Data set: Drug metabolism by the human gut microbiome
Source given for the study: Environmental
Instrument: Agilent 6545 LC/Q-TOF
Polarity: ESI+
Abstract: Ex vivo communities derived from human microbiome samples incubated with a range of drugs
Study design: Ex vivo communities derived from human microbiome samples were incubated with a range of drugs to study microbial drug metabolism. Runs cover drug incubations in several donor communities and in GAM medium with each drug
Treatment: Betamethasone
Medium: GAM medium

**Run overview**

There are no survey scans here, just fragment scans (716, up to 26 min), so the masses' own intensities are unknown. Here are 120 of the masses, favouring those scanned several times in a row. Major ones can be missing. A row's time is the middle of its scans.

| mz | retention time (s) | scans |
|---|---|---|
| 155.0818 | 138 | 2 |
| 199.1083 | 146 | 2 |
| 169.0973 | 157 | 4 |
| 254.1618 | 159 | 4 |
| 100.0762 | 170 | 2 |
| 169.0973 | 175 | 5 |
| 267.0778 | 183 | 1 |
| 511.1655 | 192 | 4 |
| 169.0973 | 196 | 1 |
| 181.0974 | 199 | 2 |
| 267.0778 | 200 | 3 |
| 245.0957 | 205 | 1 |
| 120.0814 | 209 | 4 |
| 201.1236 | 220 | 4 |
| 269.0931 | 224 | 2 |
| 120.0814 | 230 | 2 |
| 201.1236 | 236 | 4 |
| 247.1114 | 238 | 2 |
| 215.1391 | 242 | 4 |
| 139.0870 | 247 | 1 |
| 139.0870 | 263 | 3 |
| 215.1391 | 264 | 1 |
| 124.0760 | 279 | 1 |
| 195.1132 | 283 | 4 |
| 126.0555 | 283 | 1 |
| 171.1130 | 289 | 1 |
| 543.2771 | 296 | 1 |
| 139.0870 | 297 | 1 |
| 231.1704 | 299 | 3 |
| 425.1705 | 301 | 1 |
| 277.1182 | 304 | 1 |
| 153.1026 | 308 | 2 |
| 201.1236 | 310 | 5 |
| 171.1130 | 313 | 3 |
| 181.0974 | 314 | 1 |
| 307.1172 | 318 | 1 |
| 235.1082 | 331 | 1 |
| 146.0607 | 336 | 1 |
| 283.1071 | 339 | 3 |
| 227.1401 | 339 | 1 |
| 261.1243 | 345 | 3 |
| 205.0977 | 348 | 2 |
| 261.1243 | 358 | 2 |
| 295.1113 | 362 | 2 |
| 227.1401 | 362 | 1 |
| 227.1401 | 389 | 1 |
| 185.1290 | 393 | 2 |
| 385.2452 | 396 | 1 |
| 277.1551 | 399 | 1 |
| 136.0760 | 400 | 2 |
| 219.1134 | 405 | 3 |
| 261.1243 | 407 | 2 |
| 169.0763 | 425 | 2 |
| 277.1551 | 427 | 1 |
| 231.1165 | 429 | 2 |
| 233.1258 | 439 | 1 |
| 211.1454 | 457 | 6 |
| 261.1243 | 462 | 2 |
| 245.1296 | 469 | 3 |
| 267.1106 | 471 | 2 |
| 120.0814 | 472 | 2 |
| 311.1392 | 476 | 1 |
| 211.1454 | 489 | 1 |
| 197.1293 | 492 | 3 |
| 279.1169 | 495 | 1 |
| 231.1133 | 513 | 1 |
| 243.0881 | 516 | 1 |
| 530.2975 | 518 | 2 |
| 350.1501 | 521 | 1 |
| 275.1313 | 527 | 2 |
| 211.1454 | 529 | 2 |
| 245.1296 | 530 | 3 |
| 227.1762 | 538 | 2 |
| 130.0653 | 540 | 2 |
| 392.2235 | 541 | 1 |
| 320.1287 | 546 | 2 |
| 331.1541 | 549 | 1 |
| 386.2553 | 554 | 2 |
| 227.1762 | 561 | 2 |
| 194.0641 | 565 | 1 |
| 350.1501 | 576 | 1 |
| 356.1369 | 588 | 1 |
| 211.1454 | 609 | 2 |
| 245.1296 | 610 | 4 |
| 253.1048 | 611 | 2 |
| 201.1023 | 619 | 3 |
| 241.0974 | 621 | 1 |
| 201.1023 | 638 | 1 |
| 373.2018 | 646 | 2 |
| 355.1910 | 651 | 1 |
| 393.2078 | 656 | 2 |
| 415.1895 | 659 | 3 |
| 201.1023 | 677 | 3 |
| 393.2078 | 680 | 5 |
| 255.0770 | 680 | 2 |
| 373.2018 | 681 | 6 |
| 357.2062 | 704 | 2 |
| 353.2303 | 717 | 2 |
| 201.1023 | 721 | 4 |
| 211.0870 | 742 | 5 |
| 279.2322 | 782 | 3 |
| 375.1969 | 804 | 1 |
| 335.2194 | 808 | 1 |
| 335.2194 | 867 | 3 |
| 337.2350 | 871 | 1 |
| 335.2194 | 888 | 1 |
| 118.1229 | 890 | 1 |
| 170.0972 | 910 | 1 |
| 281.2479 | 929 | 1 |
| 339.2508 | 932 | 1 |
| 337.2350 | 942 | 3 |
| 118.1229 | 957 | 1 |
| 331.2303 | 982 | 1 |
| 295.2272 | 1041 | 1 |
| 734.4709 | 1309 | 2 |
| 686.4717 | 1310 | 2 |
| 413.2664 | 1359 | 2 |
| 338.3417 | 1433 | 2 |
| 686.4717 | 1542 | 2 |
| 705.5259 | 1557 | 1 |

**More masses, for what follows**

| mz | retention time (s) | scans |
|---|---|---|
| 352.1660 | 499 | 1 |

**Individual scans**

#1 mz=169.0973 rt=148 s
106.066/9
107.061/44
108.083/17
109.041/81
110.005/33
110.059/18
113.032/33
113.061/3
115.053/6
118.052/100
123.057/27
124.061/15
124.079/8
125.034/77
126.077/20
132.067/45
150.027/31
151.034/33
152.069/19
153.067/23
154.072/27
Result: Likely formula C8H12N2O2 ([M+H]+, ion C8H13N2O2+).

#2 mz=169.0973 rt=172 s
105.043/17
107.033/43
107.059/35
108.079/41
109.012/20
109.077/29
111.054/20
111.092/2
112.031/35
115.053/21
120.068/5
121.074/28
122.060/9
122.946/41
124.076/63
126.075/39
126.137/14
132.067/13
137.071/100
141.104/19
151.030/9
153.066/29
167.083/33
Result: Likely formula C8H12N2O2 ([M+H]+, ion C8H13N2O2+).

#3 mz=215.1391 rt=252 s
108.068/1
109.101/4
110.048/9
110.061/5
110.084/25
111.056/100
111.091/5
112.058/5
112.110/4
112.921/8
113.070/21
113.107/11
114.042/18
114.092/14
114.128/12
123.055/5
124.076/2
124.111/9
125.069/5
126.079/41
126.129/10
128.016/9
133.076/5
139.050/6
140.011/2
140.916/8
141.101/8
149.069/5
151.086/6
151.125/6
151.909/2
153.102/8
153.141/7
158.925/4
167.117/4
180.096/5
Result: Likely formula C10H18N2O3 ([M+H]+, ion C10H19N2O3+). Confidence 0.93.
Peaks:
m/z 110.061 C6H8NO+
m/z 111.056 C5H7N2O+
m/z 113.070 C5H9N2O+
m/z 113.107 C6H13N2+
m/z 114.092 C6H12NO+
m/z 114.128 C7H16N+
m/z 124.111 C8H14N+ (C2H5NO3 lost)
m/z 126.129 C8H16N+ (C2H3NO3 lost)
m/z 133.076 C8H9N2+
m/z 151.086 C8H11N2O+
m/z 153.102 C8H13N2O+ (C2H6O2 lost)

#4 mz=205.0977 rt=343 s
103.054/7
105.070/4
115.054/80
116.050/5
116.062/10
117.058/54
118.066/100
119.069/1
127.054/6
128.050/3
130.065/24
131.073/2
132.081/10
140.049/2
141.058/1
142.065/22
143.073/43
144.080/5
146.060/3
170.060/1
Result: Neutral formula C11H12N2O2 ([M+H]+); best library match Tryptophan, SMILES NC(Cc1c[nH]c2ccccc12)C(=O)O. Stereochemistry is not determined.
Peaks:
m/z 103.054 C8H7+
m/z 105.070 C8H9+
m/z 115.054 C9H7+ (C2H6N2O2 lost)
m/z 117.058 C8H7N+•
m/z 118.066 C8H8N+ (piece *c1c[nH]c2ccccc12)
m/z 127.054 C10H7+ (CH6N2O2 lost)
m/z 128.050 C9H6N+ (C2H7NO2 lost)
m/z 130.065 C9H8N+ indolylmethyl (quinolinium)
m/z 132.081 C9H10N+ (piece *Cc1c[nH]c2ccccc12)
m/z 140.049 C10H6N+
m/z 142.065 C10H8N+ (CH5NO2 lost)
m/z 143.073 C10H9N+•
m/z 144.080 C10H10N+ (CH3NO2 lost)
m/z 146.060 C9H8NO+ (C2H5NO lost)
m/z 170.060 C11H8NO+ (H2O + NH3 lost)

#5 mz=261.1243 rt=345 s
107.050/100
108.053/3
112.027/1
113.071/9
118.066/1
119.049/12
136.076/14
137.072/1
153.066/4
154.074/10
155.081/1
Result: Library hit: cyclo(tyrosyl-prolyl); C14H16N2O3; [M+H]+; O=C1NC(Cc2ccc(O)cc2)C(=O)N2CCCC12. No standard was run, so an isomer is possible. (Organic acids and derivatives > Carboxylic acids and derivatives).
Peaks:
m/z 107.050 C7H7O+ hydroxybenzyl
m/z 113.071 C5H9N2O+
m/z 118.066 C8H8N+
m/z 119.049 C8H7O+
m/z 136.076 C8H10NO+ tyrosine immonium
m/z 153.066 C7H9N2O2+ (piece *C1NC(=O)C2CCCN2C1=O)
m/z 155.081 C7H11N2O2+ (piece *C1NC(=O)C2CCCN2C1=O)

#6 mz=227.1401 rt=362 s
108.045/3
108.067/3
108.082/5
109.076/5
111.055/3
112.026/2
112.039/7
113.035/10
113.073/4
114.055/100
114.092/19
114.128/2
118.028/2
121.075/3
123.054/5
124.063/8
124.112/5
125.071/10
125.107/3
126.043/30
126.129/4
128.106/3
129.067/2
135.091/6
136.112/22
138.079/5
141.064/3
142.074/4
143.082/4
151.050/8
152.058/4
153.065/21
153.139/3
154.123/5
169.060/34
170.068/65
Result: [M+H]+ of C11H18N2O3; a weak lead is cyclo(L-Leu-L-4-Hyp), CC(C)CC1NC(=O)C2CC(O)CN2C1=O or something close to it. Confidence 0.50.
Chance of each structure for C11H18N2O3 [M+H]+:
cyclo(L-Leu-L-4-Hyp), CC(C)CC1NC(=O)C2CC(O)CN2C1=O, p=9%
CC(C)CC1NC(=O)C2C(O)CCN2C1=O, p=5%
other, p=86%
Peaks:
m/z 108.082 C7H10N+
m/z 109.076 C6H9N2+
m/z 112.039 C5H6NO2+
m/z 113.035 C4H5N2O2+
m/z 114.055 C5H8NO2+
m/z 114.092 C6H12NO+
m/z 124.112 C8H14N+
m/z 125.071 C6H9N2O+
m/z 126.043 C5H6N2O2+•
m/z 136.112 C9H14N+ (C2H5NO3 lost)
m/z 153.065 C7H9N2O2+ (C4H10O lost)
m/z 154.123 C9H16NO+ (C2H3NO2 lost)
m/z 169.060 C7H9N2O3+ (C4H10 lost)
m/z 170.068 C7H10N2O3+•

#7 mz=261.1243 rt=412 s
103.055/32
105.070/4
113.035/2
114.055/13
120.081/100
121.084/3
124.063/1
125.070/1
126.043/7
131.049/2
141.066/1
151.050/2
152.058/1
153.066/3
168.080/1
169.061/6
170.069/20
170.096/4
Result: C14H16N2O3, [M+H]+: cyclo(Phe-4-Hyp) or an isomer (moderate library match). c1ccccc1CC1NC(=O)C2CC(O)CN2C1=O. Belongs to Organic acids and derivatives > Carboxylic acids and derivatives.
Peaks:
m/z 103.055 C8H7+
m/z 105.070 C8H9+
m/z 113.035 C4H5N2O2+
m/z 114.055 C5H8NO2+
m/z 120.081 C8H10N+
m/z 125.070 C6H9N2O+
m/z 131.049 C9H7O+
m/z 151.050 C7H7N2O2+
m/z 153.066 C7H9N2O2+
m/z 168.080 C12H10N+ (C2H7NO3 lost)
m/z 169.061 C7H9N2O3+ (C7H8 lost)
m/z 170.069 C7H10N2O3+•

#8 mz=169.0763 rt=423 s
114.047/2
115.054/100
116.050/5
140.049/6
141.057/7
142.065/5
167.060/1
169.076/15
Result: [M+H]+ of Norharman (C11H8N2); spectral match. c1ccc2c(c1)[nH]c1cnccc12.
Peaks:
m/z 115.054 C9H7+ (C2H2N2 lost)
m/z 116.050 C8H6N+ (C3H3N lost)
m/z 140.049 C10H6N+ (CH3N lost)
m/z 142.065 C10H8N+ (HCN lost)
m/z 169.076 precursor

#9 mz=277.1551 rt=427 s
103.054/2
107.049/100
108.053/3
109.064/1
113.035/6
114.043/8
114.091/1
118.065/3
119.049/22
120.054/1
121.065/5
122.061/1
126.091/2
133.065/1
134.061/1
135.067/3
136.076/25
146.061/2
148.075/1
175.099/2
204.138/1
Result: Level 3: C15H20N2O3 | [M+H]+ | Cyclo(Tyr-Leu) or isomer | CC(C)CC1NC(=O)C(Cc2ccc(O)cc2)NC1=O. Class: Carboxylic acids and derivatives.
Peaks:
m/z 103.054 C8H7+
m/z 107.049 C7H7O+
m/z 109.064 C7H9O+
m/z 113.035 C4H5N2O2+
m/z 114.091 C6H12NO+
m/z 118.065 C8H8N+
m/z 119.049 C8H7O+
m/z 121.065 C8H9O+
m/z 122.061 C7H8NO+
m/z 126.091 C7H12NO+
m/z 136.076 C8H10NO+
m/z 146.061 C9H8NO+
m/z 148.075 C9H10NO+
m/z 204.138 C13H18NO+ (C2H3NO2 lost)

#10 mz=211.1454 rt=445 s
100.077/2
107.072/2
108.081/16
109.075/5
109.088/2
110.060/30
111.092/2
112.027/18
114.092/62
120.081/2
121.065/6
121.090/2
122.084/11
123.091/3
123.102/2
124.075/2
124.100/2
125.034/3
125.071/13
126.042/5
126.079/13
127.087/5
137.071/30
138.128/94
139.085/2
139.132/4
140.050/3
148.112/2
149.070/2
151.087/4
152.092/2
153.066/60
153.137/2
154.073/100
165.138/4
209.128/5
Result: [M+H]+ of C11H18N2O2; probably Cyclo(proline-leucine), CC(C)CC1NC(=O)C2CCCN2C1=O or a near isomer. Confidence 0.71.
Chance of each structure for C11H18N2O2 [M+H]+:
Cyclo(proline-leucine), CC(C)CC1NC(=O)C2CCCN2C1=O, p=35%
other, p=65%
Peaks:
m/z 108.081 C7H10N+
m/z 109.075 C6H9N2+
m/z 110.060 C6H8NO+
m/z 112.027 C4H4N2O2+•
m/z 114.092 C6H12NO+ (C5H7NO lost)
m/z 121.065 C8H9O+ (C3H10N2O lost)
m/z 122.084 C7H10N2+•
m/z 125.071 C6H9N2O+ (C5H10O lost)
m/z 127.087 C6H11N2O+ (C5H8O lost)
m/z 137.071 C7H9N2O+ (C4H10O lost)
m/z 138.128 C9H16N+ (C2H3NO2 lost)
m/z 153.066 C7H9N2O2+ (C4H10 lost)
m/z 154.073 C7H10N2O2+•
m/z 165.138 C10H17N2+ (CH2O2 lost)

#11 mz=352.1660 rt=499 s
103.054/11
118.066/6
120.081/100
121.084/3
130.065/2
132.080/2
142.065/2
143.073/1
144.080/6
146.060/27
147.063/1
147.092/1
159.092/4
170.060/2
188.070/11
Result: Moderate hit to H-phe-trp-oh, NC(Cc1ccccc1)C(=O)NC(Cc1c[nH]c2ccccc12)C(=O)O; C20H21N3O3 as [M+H]+. The formula is firmer than the structure.
Peaks:
m/z 103.054 C8H7+
m/z 120.081 C8H10N+
m/z 130.065 C9H8N+
m/z 146.060 C9H8NO+
m/z 159.092 C10H11N2+
m/z 188.070 C11H10NO2+

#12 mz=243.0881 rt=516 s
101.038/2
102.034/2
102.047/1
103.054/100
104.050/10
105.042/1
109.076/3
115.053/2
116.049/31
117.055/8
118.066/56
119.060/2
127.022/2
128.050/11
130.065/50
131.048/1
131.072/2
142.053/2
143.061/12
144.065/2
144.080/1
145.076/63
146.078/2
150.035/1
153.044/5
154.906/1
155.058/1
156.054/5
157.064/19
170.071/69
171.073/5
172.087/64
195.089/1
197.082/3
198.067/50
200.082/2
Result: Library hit: lumichrome; C12H10N4O2; [M+H]+; Cc1cc2nc3nc(O)nc(O)c3nc2cc1C. Stereochemistry is not determined.
Peaks:
m/z 103.054 C8H7+
m/z 104.050 C7H6N+
m/z 116.049 C8H6N+
m/z 118.066 C8H8N+
m/z 128.050 C9H6N+
m/z 130.065 C9H8N+
m/z 143.061 C9H7N2+
m/z 145.076 C9H9N2+ (C3H2N2O2 lost)
m/z 157.064 C9H7N3+•
m/z 170.071 C10H8N3+ (C2H3NO2 lost)
m/z 172.087 C10H10N3+ (C2HNO2 lost)
m/z 197.082 C11H9N4+ (CH2O2 lost)
m/z 198.067 C11H8N3O+ (CH3NO lost)
m/z 200.082 C11H10N3O+ (HNCO lost)

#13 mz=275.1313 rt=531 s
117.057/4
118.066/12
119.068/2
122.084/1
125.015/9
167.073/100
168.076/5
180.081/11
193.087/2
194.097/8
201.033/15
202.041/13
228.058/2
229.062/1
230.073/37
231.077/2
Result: [M+H]+ of C16H19ClN2, probably chlorpheniramine, CN(C)CCC(c1ccc(Cl)cc1)c1ccccn1. Confidence 0.88. Likely class: Pyridines and derivatives.
Chance of each structure for C16H19ClN2 [M+H]+:
chlorpheniramine, CN(C)CCC(c1ccc(Cl)cc1)c1ccccn1, p=88%
other, p=12%
Peaks:
m/z 118.066 C8H8N+
m/z 125.015 C7H6Cl+ chlorobenzyl
m/z 167.073 C12H9N+•
m/z 201.033 C12H8ClN+•
m/z 202.041 C12H9ClN+ (piece *C(c1ccc(Cl)cc1)c1ccccn1)
m/z 230.073 C14H13ClN+ (C2H7N lost)

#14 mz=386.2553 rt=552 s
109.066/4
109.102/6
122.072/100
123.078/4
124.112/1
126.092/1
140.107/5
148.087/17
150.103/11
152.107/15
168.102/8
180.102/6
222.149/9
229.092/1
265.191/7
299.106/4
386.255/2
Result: C21H31N5O2, seen as [M+H]+. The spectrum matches buspirone, C1CCCC12CC(=O)N(CCCCN1CCN(c3ncccn3)CC1)C(=O)C2 (MSI level 2). Isomers are not excluded.
Peaks:
m/z 109.066 C7H9O+
m/z 109.102 C8H13+
m/z 122.072 C6H8N3+
m/z 140.107 C8H14NO+
m/z 148.087 C8H10N3+
m/z 150.103 C8H12N3+
m/z 152.107 C9H14NO+
m/z 168.102 C9H14NO2+ (piece *N1C(=O)CC2(CCCC2)CC1=O)
m/z 180.102 C10H14NO2+ (piece *CN1C(=O)CC2(CCCC2)CC1=O)
m/z 222.149 C13H20NO2+ (piece *CCCCN1C(=O)CC2(CCCC2)CC1=O)
m/z 265.191 C15H25N2O2+
m/z 386.255 precursor

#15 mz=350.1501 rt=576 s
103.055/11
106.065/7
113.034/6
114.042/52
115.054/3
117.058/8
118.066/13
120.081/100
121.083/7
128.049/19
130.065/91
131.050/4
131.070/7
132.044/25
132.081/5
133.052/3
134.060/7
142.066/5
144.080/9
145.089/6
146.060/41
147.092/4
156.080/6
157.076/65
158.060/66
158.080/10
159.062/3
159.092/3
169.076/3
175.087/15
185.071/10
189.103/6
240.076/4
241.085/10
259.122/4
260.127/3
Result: [M+H]+ of C20H19N3O3; a weak lead is O=C1NC(Cc2ccccc2)C(=O)N2C1CC1(O)c3ccccc3NC21 or something close to it. Confidence 0.51.
Chance of each structure for C20H19N3O3 [M+H]+:
O=C1NC(Cc2ccccc2)C(=O)N2C1CC1(O)c3ccccc3NC21, p=42%
other, p=58%
Peaks:
m/z 103.055 C8H7+
m/z 106.065 C7H8N+
m/z 113.034 C4H5N2O2+
m/z 118.066 C8H8N+
m/z 120.081 C8H10N+
m/z 128.049 C9H6N+
m/z 130.065 C9H8N+
m/z 132.044 C8H6NO+
m/z 132.081 C9H10N+
m/z 134.060 C8H8NO+
m/z 144.080 C10H10N+
m/z 146.060 C9H8NO+
m/z 157.076 C10H9N2+
m/z 158.060 C10H8NO+
m/z 175.087 C10H11N2O+
m/z 185.071 C11H9N2O+
m/z 189.103 C11H13N2O+
m/z 241.085 C13H11N3O2+•
m/z 259.122 C18H15N2+ (C2H5NO3 lost)

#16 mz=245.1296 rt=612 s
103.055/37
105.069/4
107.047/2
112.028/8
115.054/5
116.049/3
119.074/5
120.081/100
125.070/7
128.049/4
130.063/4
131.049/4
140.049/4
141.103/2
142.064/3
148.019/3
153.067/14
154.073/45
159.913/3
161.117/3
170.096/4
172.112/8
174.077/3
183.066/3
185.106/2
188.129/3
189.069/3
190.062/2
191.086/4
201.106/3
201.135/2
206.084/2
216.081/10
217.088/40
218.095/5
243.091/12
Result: [M+H]+ of C14H16N2O2; probably cyclo(L-Phe-D-Pro), O=C1NC(Cc2ccccc2)C(=O)N2CCCC12 or a near isomer. Confidence 0.83. Likely class: Carboxylic acids and derivatives.
Peaks:
m/z 103.055 C8H7+
m/z 105.069 C8H9+
m/z 115.054 C9H7+
m/z 120.081 C8H10N+
m/z 153.067 C7H9N2O2+ (C7H8 lost)
m/z 154.073 C7H10N2O2+•
m/z 170.096 C12H12N+ (C2H5NO2 lost)
m/z 172.112 C12H14N+ (C2H3NO2 lost)

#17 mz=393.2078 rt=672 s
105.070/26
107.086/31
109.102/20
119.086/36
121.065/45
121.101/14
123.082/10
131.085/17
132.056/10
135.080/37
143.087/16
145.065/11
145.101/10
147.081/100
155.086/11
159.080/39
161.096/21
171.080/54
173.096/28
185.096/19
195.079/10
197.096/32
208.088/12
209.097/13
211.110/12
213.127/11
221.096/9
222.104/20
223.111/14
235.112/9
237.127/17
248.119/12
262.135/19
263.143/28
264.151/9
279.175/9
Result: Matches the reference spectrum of Dexamethasone. Formula C22H29FO5, ion [M+H]+, structure CC1CC2C3CCC4=CC(=O)C=CC4(C)C3(F)C(O)CC2(C)C1(O)C(=O)CO.
Peaks:
m/z 109.102 C8H13+
m/z 119.086 C9H11+
m/z 121.065 C8H9O+
m/z 121.101 C9H13+
m/z 123.082 C5H12FO2+
m/z 131.085 C10H11+
m/z 135.080 C9H11O+
m/z 145.101 C11H13+
m/z 147.081 C10H11O+
m/z 155.086 C12H11+
m/z 159.080 C11H11O+
m/z 161.096 C11H13O+
m/z 171.080 C12H11O+
m/z 173.096 C12H13O+
m/z 185.096 C13H13O+
m/z 197.096 C14H13O+
m/z 208.088 C15H12O+•
m/z 262.135 C19H18O+•
m/z 263.143 C19H19O+

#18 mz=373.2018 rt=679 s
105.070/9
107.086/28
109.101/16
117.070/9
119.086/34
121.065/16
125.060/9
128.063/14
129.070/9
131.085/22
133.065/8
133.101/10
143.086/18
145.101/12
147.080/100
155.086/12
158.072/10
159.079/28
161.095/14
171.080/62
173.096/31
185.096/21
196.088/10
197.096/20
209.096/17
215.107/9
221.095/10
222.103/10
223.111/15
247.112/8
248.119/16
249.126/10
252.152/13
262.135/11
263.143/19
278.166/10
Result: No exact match. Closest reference: prednisone, CC12C=CC(=O)C=C1CCC1C2C(=O)CC2(C)C1CCC2(O)C(=O)CO ([M+H]+ 359.1853), shifted by +14.0157 (+CH2). Ion C22H29O5+, neutral C22H28O5. The link is tentative.
Peaks:
m/z 105.070 C8H9+
m/z 107.086 C8H11+
m/z 109.101 C8H13+
m/z 117.070 C9H9+
m/z 119.086 C9H11+
m/z 121.065 C8H9O+
m/z 131.085 C10H11+
m/z 133.101 C10H13+
m/z 145.101 C11H13+
m/z 147.080 C10H11O+
m/z 155.086 C12H11+
m/z 161.095 C11H13O+
m/z 171.080 C12H11O+
m/z 173.096 C12H13O+
m/z 185.096 C13H13O+
m/z 197.096 C14H13O+
m/z 209.096 C15H13O+
m/z 262.135 C19H18O+•
m/z 263.143 C19H19O+

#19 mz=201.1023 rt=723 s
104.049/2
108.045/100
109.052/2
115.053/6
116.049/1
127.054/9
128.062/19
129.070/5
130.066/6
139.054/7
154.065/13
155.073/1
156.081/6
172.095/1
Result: Formula C12H12N2O, ion [M+H]+. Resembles 4,4`-Oxydianiline (Nc1ccc(Oc2ccc(N)cc2)cc1) but not peak for peak; possibly an isomer. Belongs to Benzenoids > Benzene and substituted derivatives.
Peaks:
m/z 108.045 C6H6NO+ (C6H7N lost)
m/z 128.062 C10H8+•
m/z 129.070 C10H9+ (C2H4N2O lost)
m/z 139.054 C11H7+ (CH6N2O lost)
m/z 156.081 C11H10N+ (CH3NO lost)

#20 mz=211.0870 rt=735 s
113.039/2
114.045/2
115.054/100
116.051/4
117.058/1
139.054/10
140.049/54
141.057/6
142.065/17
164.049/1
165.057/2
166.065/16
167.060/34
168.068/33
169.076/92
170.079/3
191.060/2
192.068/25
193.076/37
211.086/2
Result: [M+H]+ of C13H10N2O; a weak lead is 1-acetyl beta carboline, CC(=O)c1nccc2c1[nH]c1ccccc12 or something close to it. Confidence 0.58.
Chance of each structure for C13H10N2O [M+H]+:
1-acetyl beta carboline, CC(=O)c1nccc2c1[nH]c1ccccc12, p=48%
1-(1H-perimidin-2-yl)ethanone, CC(=O)C1=Nc2cccc3cccc(c23)N1, p=6%
1-(9H-pyrido[3,4-b]indol-4-yl)ethanone, CC(=O)c1cncc2[nH]c3ccccc3c12, p=3%
other, p=43%
Peaks:
m/z 115.054 C9H7+ (C4H4N2O lost)
m/z 139.054 C11H7+ (C2H4N2O lost)
m/z 140.049 C10H6N+ (C3H5NO lost)
m/z 142.065 C10H8N+ (C3H3NO lost)
m/z 166.065 C12H8N+ (CH3NO lost)
m/z 167.060 C11H7N2+ (C2H4O lost)
m/z 168.068 C11H8N2+•
m/z 169.076 C11H9N2+ (C2H2O lost)
m/z 192.068 C13H8N2+•
m/z 193.076 C13H9N2+ (H2O lost)
m/z 211.086 precursor

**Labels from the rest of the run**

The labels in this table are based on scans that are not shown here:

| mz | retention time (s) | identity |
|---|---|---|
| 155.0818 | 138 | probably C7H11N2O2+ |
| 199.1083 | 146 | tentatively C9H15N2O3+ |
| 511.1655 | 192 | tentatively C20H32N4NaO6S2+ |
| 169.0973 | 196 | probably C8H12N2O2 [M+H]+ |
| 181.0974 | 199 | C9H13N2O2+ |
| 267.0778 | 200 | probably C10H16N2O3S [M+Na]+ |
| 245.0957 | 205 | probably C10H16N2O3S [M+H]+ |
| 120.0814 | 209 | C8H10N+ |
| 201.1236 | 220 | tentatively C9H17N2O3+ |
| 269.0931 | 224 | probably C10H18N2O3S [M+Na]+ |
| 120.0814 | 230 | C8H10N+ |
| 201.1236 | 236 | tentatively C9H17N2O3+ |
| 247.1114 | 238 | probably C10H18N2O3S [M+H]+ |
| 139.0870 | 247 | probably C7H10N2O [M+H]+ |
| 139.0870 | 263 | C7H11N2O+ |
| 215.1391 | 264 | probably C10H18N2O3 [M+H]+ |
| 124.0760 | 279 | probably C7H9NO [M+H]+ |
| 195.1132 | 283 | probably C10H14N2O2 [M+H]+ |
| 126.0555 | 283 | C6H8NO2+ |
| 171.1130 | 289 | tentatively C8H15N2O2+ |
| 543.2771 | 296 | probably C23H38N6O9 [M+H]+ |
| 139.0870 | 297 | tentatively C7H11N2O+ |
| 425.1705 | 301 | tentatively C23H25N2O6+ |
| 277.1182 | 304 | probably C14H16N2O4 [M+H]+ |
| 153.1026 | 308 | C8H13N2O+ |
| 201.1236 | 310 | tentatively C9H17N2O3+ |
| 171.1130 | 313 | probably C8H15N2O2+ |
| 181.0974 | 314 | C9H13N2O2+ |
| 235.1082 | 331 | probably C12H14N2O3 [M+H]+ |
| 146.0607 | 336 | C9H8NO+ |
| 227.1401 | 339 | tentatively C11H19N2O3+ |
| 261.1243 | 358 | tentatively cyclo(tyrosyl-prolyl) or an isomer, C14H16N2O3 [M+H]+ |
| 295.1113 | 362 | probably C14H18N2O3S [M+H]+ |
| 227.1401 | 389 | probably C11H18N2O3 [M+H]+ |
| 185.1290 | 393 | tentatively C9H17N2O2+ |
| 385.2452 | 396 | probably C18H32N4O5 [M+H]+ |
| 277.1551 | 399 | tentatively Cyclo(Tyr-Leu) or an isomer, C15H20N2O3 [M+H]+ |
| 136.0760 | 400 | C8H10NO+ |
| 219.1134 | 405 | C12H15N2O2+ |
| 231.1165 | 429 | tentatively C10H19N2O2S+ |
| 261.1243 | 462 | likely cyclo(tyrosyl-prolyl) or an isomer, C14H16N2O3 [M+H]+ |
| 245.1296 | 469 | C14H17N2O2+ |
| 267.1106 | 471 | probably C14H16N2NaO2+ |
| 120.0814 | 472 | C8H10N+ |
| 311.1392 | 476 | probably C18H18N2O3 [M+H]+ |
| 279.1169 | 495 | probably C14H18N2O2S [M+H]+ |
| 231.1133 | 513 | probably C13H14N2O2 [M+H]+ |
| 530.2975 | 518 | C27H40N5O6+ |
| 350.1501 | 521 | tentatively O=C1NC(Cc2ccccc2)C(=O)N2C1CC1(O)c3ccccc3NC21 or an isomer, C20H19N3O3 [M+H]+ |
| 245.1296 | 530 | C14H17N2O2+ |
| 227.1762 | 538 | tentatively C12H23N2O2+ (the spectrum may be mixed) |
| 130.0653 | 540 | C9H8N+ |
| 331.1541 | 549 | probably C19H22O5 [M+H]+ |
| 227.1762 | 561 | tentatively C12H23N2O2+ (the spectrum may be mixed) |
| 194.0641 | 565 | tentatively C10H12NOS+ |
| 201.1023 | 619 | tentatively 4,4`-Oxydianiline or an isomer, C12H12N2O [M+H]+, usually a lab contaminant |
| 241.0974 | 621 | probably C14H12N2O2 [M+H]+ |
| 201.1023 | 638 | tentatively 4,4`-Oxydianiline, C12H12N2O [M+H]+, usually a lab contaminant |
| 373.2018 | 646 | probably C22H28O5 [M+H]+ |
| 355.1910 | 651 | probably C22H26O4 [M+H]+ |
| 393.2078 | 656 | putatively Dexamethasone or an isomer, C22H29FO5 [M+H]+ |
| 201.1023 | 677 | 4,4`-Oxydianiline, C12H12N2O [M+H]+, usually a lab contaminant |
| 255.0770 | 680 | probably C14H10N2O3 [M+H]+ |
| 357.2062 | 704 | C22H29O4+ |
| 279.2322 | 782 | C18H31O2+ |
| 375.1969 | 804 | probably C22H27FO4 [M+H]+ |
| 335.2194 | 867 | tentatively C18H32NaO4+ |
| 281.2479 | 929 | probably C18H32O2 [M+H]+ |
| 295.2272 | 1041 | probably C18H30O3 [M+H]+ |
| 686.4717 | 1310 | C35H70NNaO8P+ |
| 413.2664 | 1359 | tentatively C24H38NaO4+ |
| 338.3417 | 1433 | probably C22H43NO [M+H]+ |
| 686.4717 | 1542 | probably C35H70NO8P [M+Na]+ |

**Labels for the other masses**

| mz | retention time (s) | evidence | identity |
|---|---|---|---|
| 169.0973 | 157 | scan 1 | probably C8H12N2O2 [M+H]+ |
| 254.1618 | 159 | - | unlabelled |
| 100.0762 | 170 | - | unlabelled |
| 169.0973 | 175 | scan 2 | probably C8H12N2O2 [M+H]+ |
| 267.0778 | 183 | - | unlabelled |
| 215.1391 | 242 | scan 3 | probably C10H18N2O3 [M+H]+ |
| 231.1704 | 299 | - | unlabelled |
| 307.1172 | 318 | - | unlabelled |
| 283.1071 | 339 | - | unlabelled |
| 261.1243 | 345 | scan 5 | putatively cyclo(tyrosyl-prolyl), C14H16N2O3 [M+H]+ |
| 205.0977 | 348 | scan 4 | putatively Tryptophan, C11H12N2O2 [M+H]+ |
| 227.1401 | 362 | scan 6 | tentatively cyclo(L-Leu-L-4-Hyp) or an isomer, C11H18N2O3 [M+H]+ |
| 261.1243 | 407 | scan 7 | tentatively cyclo(Phe-4-Hyp) or an isomer, C14H16N2O3 [M+H]+ |
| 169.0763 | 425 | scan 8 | putatively Norharman, C11H8N2 [M+H]+ |
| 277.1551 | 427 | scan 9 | tentatively Cyclo(Tyr-Leu) or an isomer, C15H20N2O3 [M+H]+ |
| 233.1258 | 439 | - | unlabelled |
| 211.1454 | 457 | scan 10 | likely Cyclo(proline-leucine) or an isomer, C11H18N2O2 [M+H]+ |
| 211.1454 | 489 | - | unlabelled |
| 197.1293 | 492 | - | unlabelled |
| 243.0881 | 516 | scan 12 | putatively lumichrome, C12H10N4O2 [M+H]+ |
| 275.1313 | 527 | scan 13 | likely chlorpheniramine, C16H19ClN2 [M+H]+ |
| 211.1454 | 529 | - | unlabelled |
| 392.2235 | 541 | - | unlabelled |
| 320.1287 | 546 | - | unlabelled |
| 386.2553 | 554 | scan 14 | putatively buspirone, C21H31N5O2 [M+H]+ |
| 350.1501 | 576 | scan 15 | tentatively O=C1NC(Cc2ccccc2)C(=O)N2C1CC1(O)c3ccccc3NC21 or an isomer, C20H19N3O3 [M+H]+ |
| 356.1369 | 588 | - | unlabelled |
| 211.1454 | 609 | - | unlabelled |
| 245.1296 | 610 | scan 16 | likely cyclo(L-Phe-D-Pro) or an isomer, C14H16N2O2 [M+H]+ |
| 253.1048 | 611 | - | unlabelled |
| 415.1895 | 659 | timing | probably [M+Na]+ of the molecule that gives 393.2078 (putatively Dexamethasone or an isomer) |
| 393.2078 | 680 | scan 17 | putatively Dexamethasone, C22H29FO5 [M+H]+ |
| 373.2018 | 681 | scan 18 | probably C22H28O5 [M+H]+ |
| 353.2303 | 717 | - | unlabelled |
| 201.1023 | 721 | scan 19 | tentatively 4,4`-Oxydianiline or an isomer, C12H12N2O [M+H]+, usually a lab contaminant |
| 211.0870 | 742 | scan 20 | tentatively 1-acetyl beta carboline or an isomer, C13H10N2O [M+H]+ |
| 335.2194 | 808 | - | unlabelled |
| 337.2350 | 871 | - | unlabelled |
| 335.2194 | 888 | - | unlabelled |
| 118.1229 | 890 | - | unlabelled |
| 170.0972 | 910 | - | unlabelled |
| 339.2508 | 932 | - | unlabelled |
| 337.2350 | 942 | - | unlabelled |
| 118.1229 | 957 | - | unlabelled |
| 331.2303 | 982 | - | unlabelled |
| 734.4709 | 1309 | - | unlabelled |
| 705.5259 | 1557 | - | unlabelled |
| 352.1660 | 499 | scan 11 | tentatively H-phe-trp-oh or an isomer, C20H21N3O3 [M+H]+ |

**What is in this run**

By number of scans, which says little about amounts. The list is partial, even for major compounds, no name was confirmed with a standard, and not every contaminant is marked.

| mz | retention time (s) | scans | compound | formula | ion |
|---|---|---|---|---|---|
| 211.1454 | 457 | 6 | likely Cyclo(proline-leucine) or an isomer | C11H18N2O2 | [M+H]+ |
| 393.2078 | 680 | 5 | putatively Dexamethasone | C22H29FO5 | [M+H]+ |
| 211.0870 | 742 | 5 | tentatively 1-acetyl beta carboline or an isomer | C13H10N2O | [M+H]+ |
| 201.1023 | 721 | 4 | tentatively 4,4`-Oxydianiline or an isomer, usually a lab contaminant | C12H12N2O | [M+H]+ |
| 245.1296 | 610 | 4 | likely cyclo(L-Phe-D-Pro) or an isomer | C14H16N2O2 | [M+H]+ |
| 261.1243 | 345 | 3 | putatively cyclo(tyrosyl-prolyl) | C14H16N2O3 | [M+H]+ |
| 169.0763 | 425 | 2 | putatively Norharman | C11H8N2 | [M+H]+ |
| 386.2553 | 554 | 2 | putatively buspirone | C21H31N5O2 | [M+H]+ |
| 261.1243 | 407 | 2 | tentatively cyclo(Phe-4-Hyp) or an isomer | C14H16N2O3 | [M+H]+ |
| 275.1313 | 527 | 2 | likely chlorpheniramine | C16H19ClN2 | [M+H]+ |
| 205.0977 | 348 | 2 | putatively Tryptophan | C11H12N2O2 | [M+H]+ |
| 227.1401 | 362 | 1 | tentatively cyclo(L-Leu-L-4-Hyp) or an isomer | C11H18N2O3 | [M+H]+ |
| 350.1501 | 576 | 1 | tentatively O=C1NC(Cc2ccccc2)C(=O)N2C1CC1(O)c3ccccc3NC21 or an isomer | C20H19N3O3 | [M+H]+ |
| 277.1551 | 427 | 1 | tentatively Cyclo(Tyr-Leu) or an isomer | C15H20N2O3 | [M+H]+ |
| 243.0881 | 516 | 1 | putatively lumichrome | C12H10N4O2 | [M+H]+ |
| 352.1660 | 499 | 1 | tentatively H-phe-trp-oh or an isomer | C20H21N3O3 | [M+H]+ |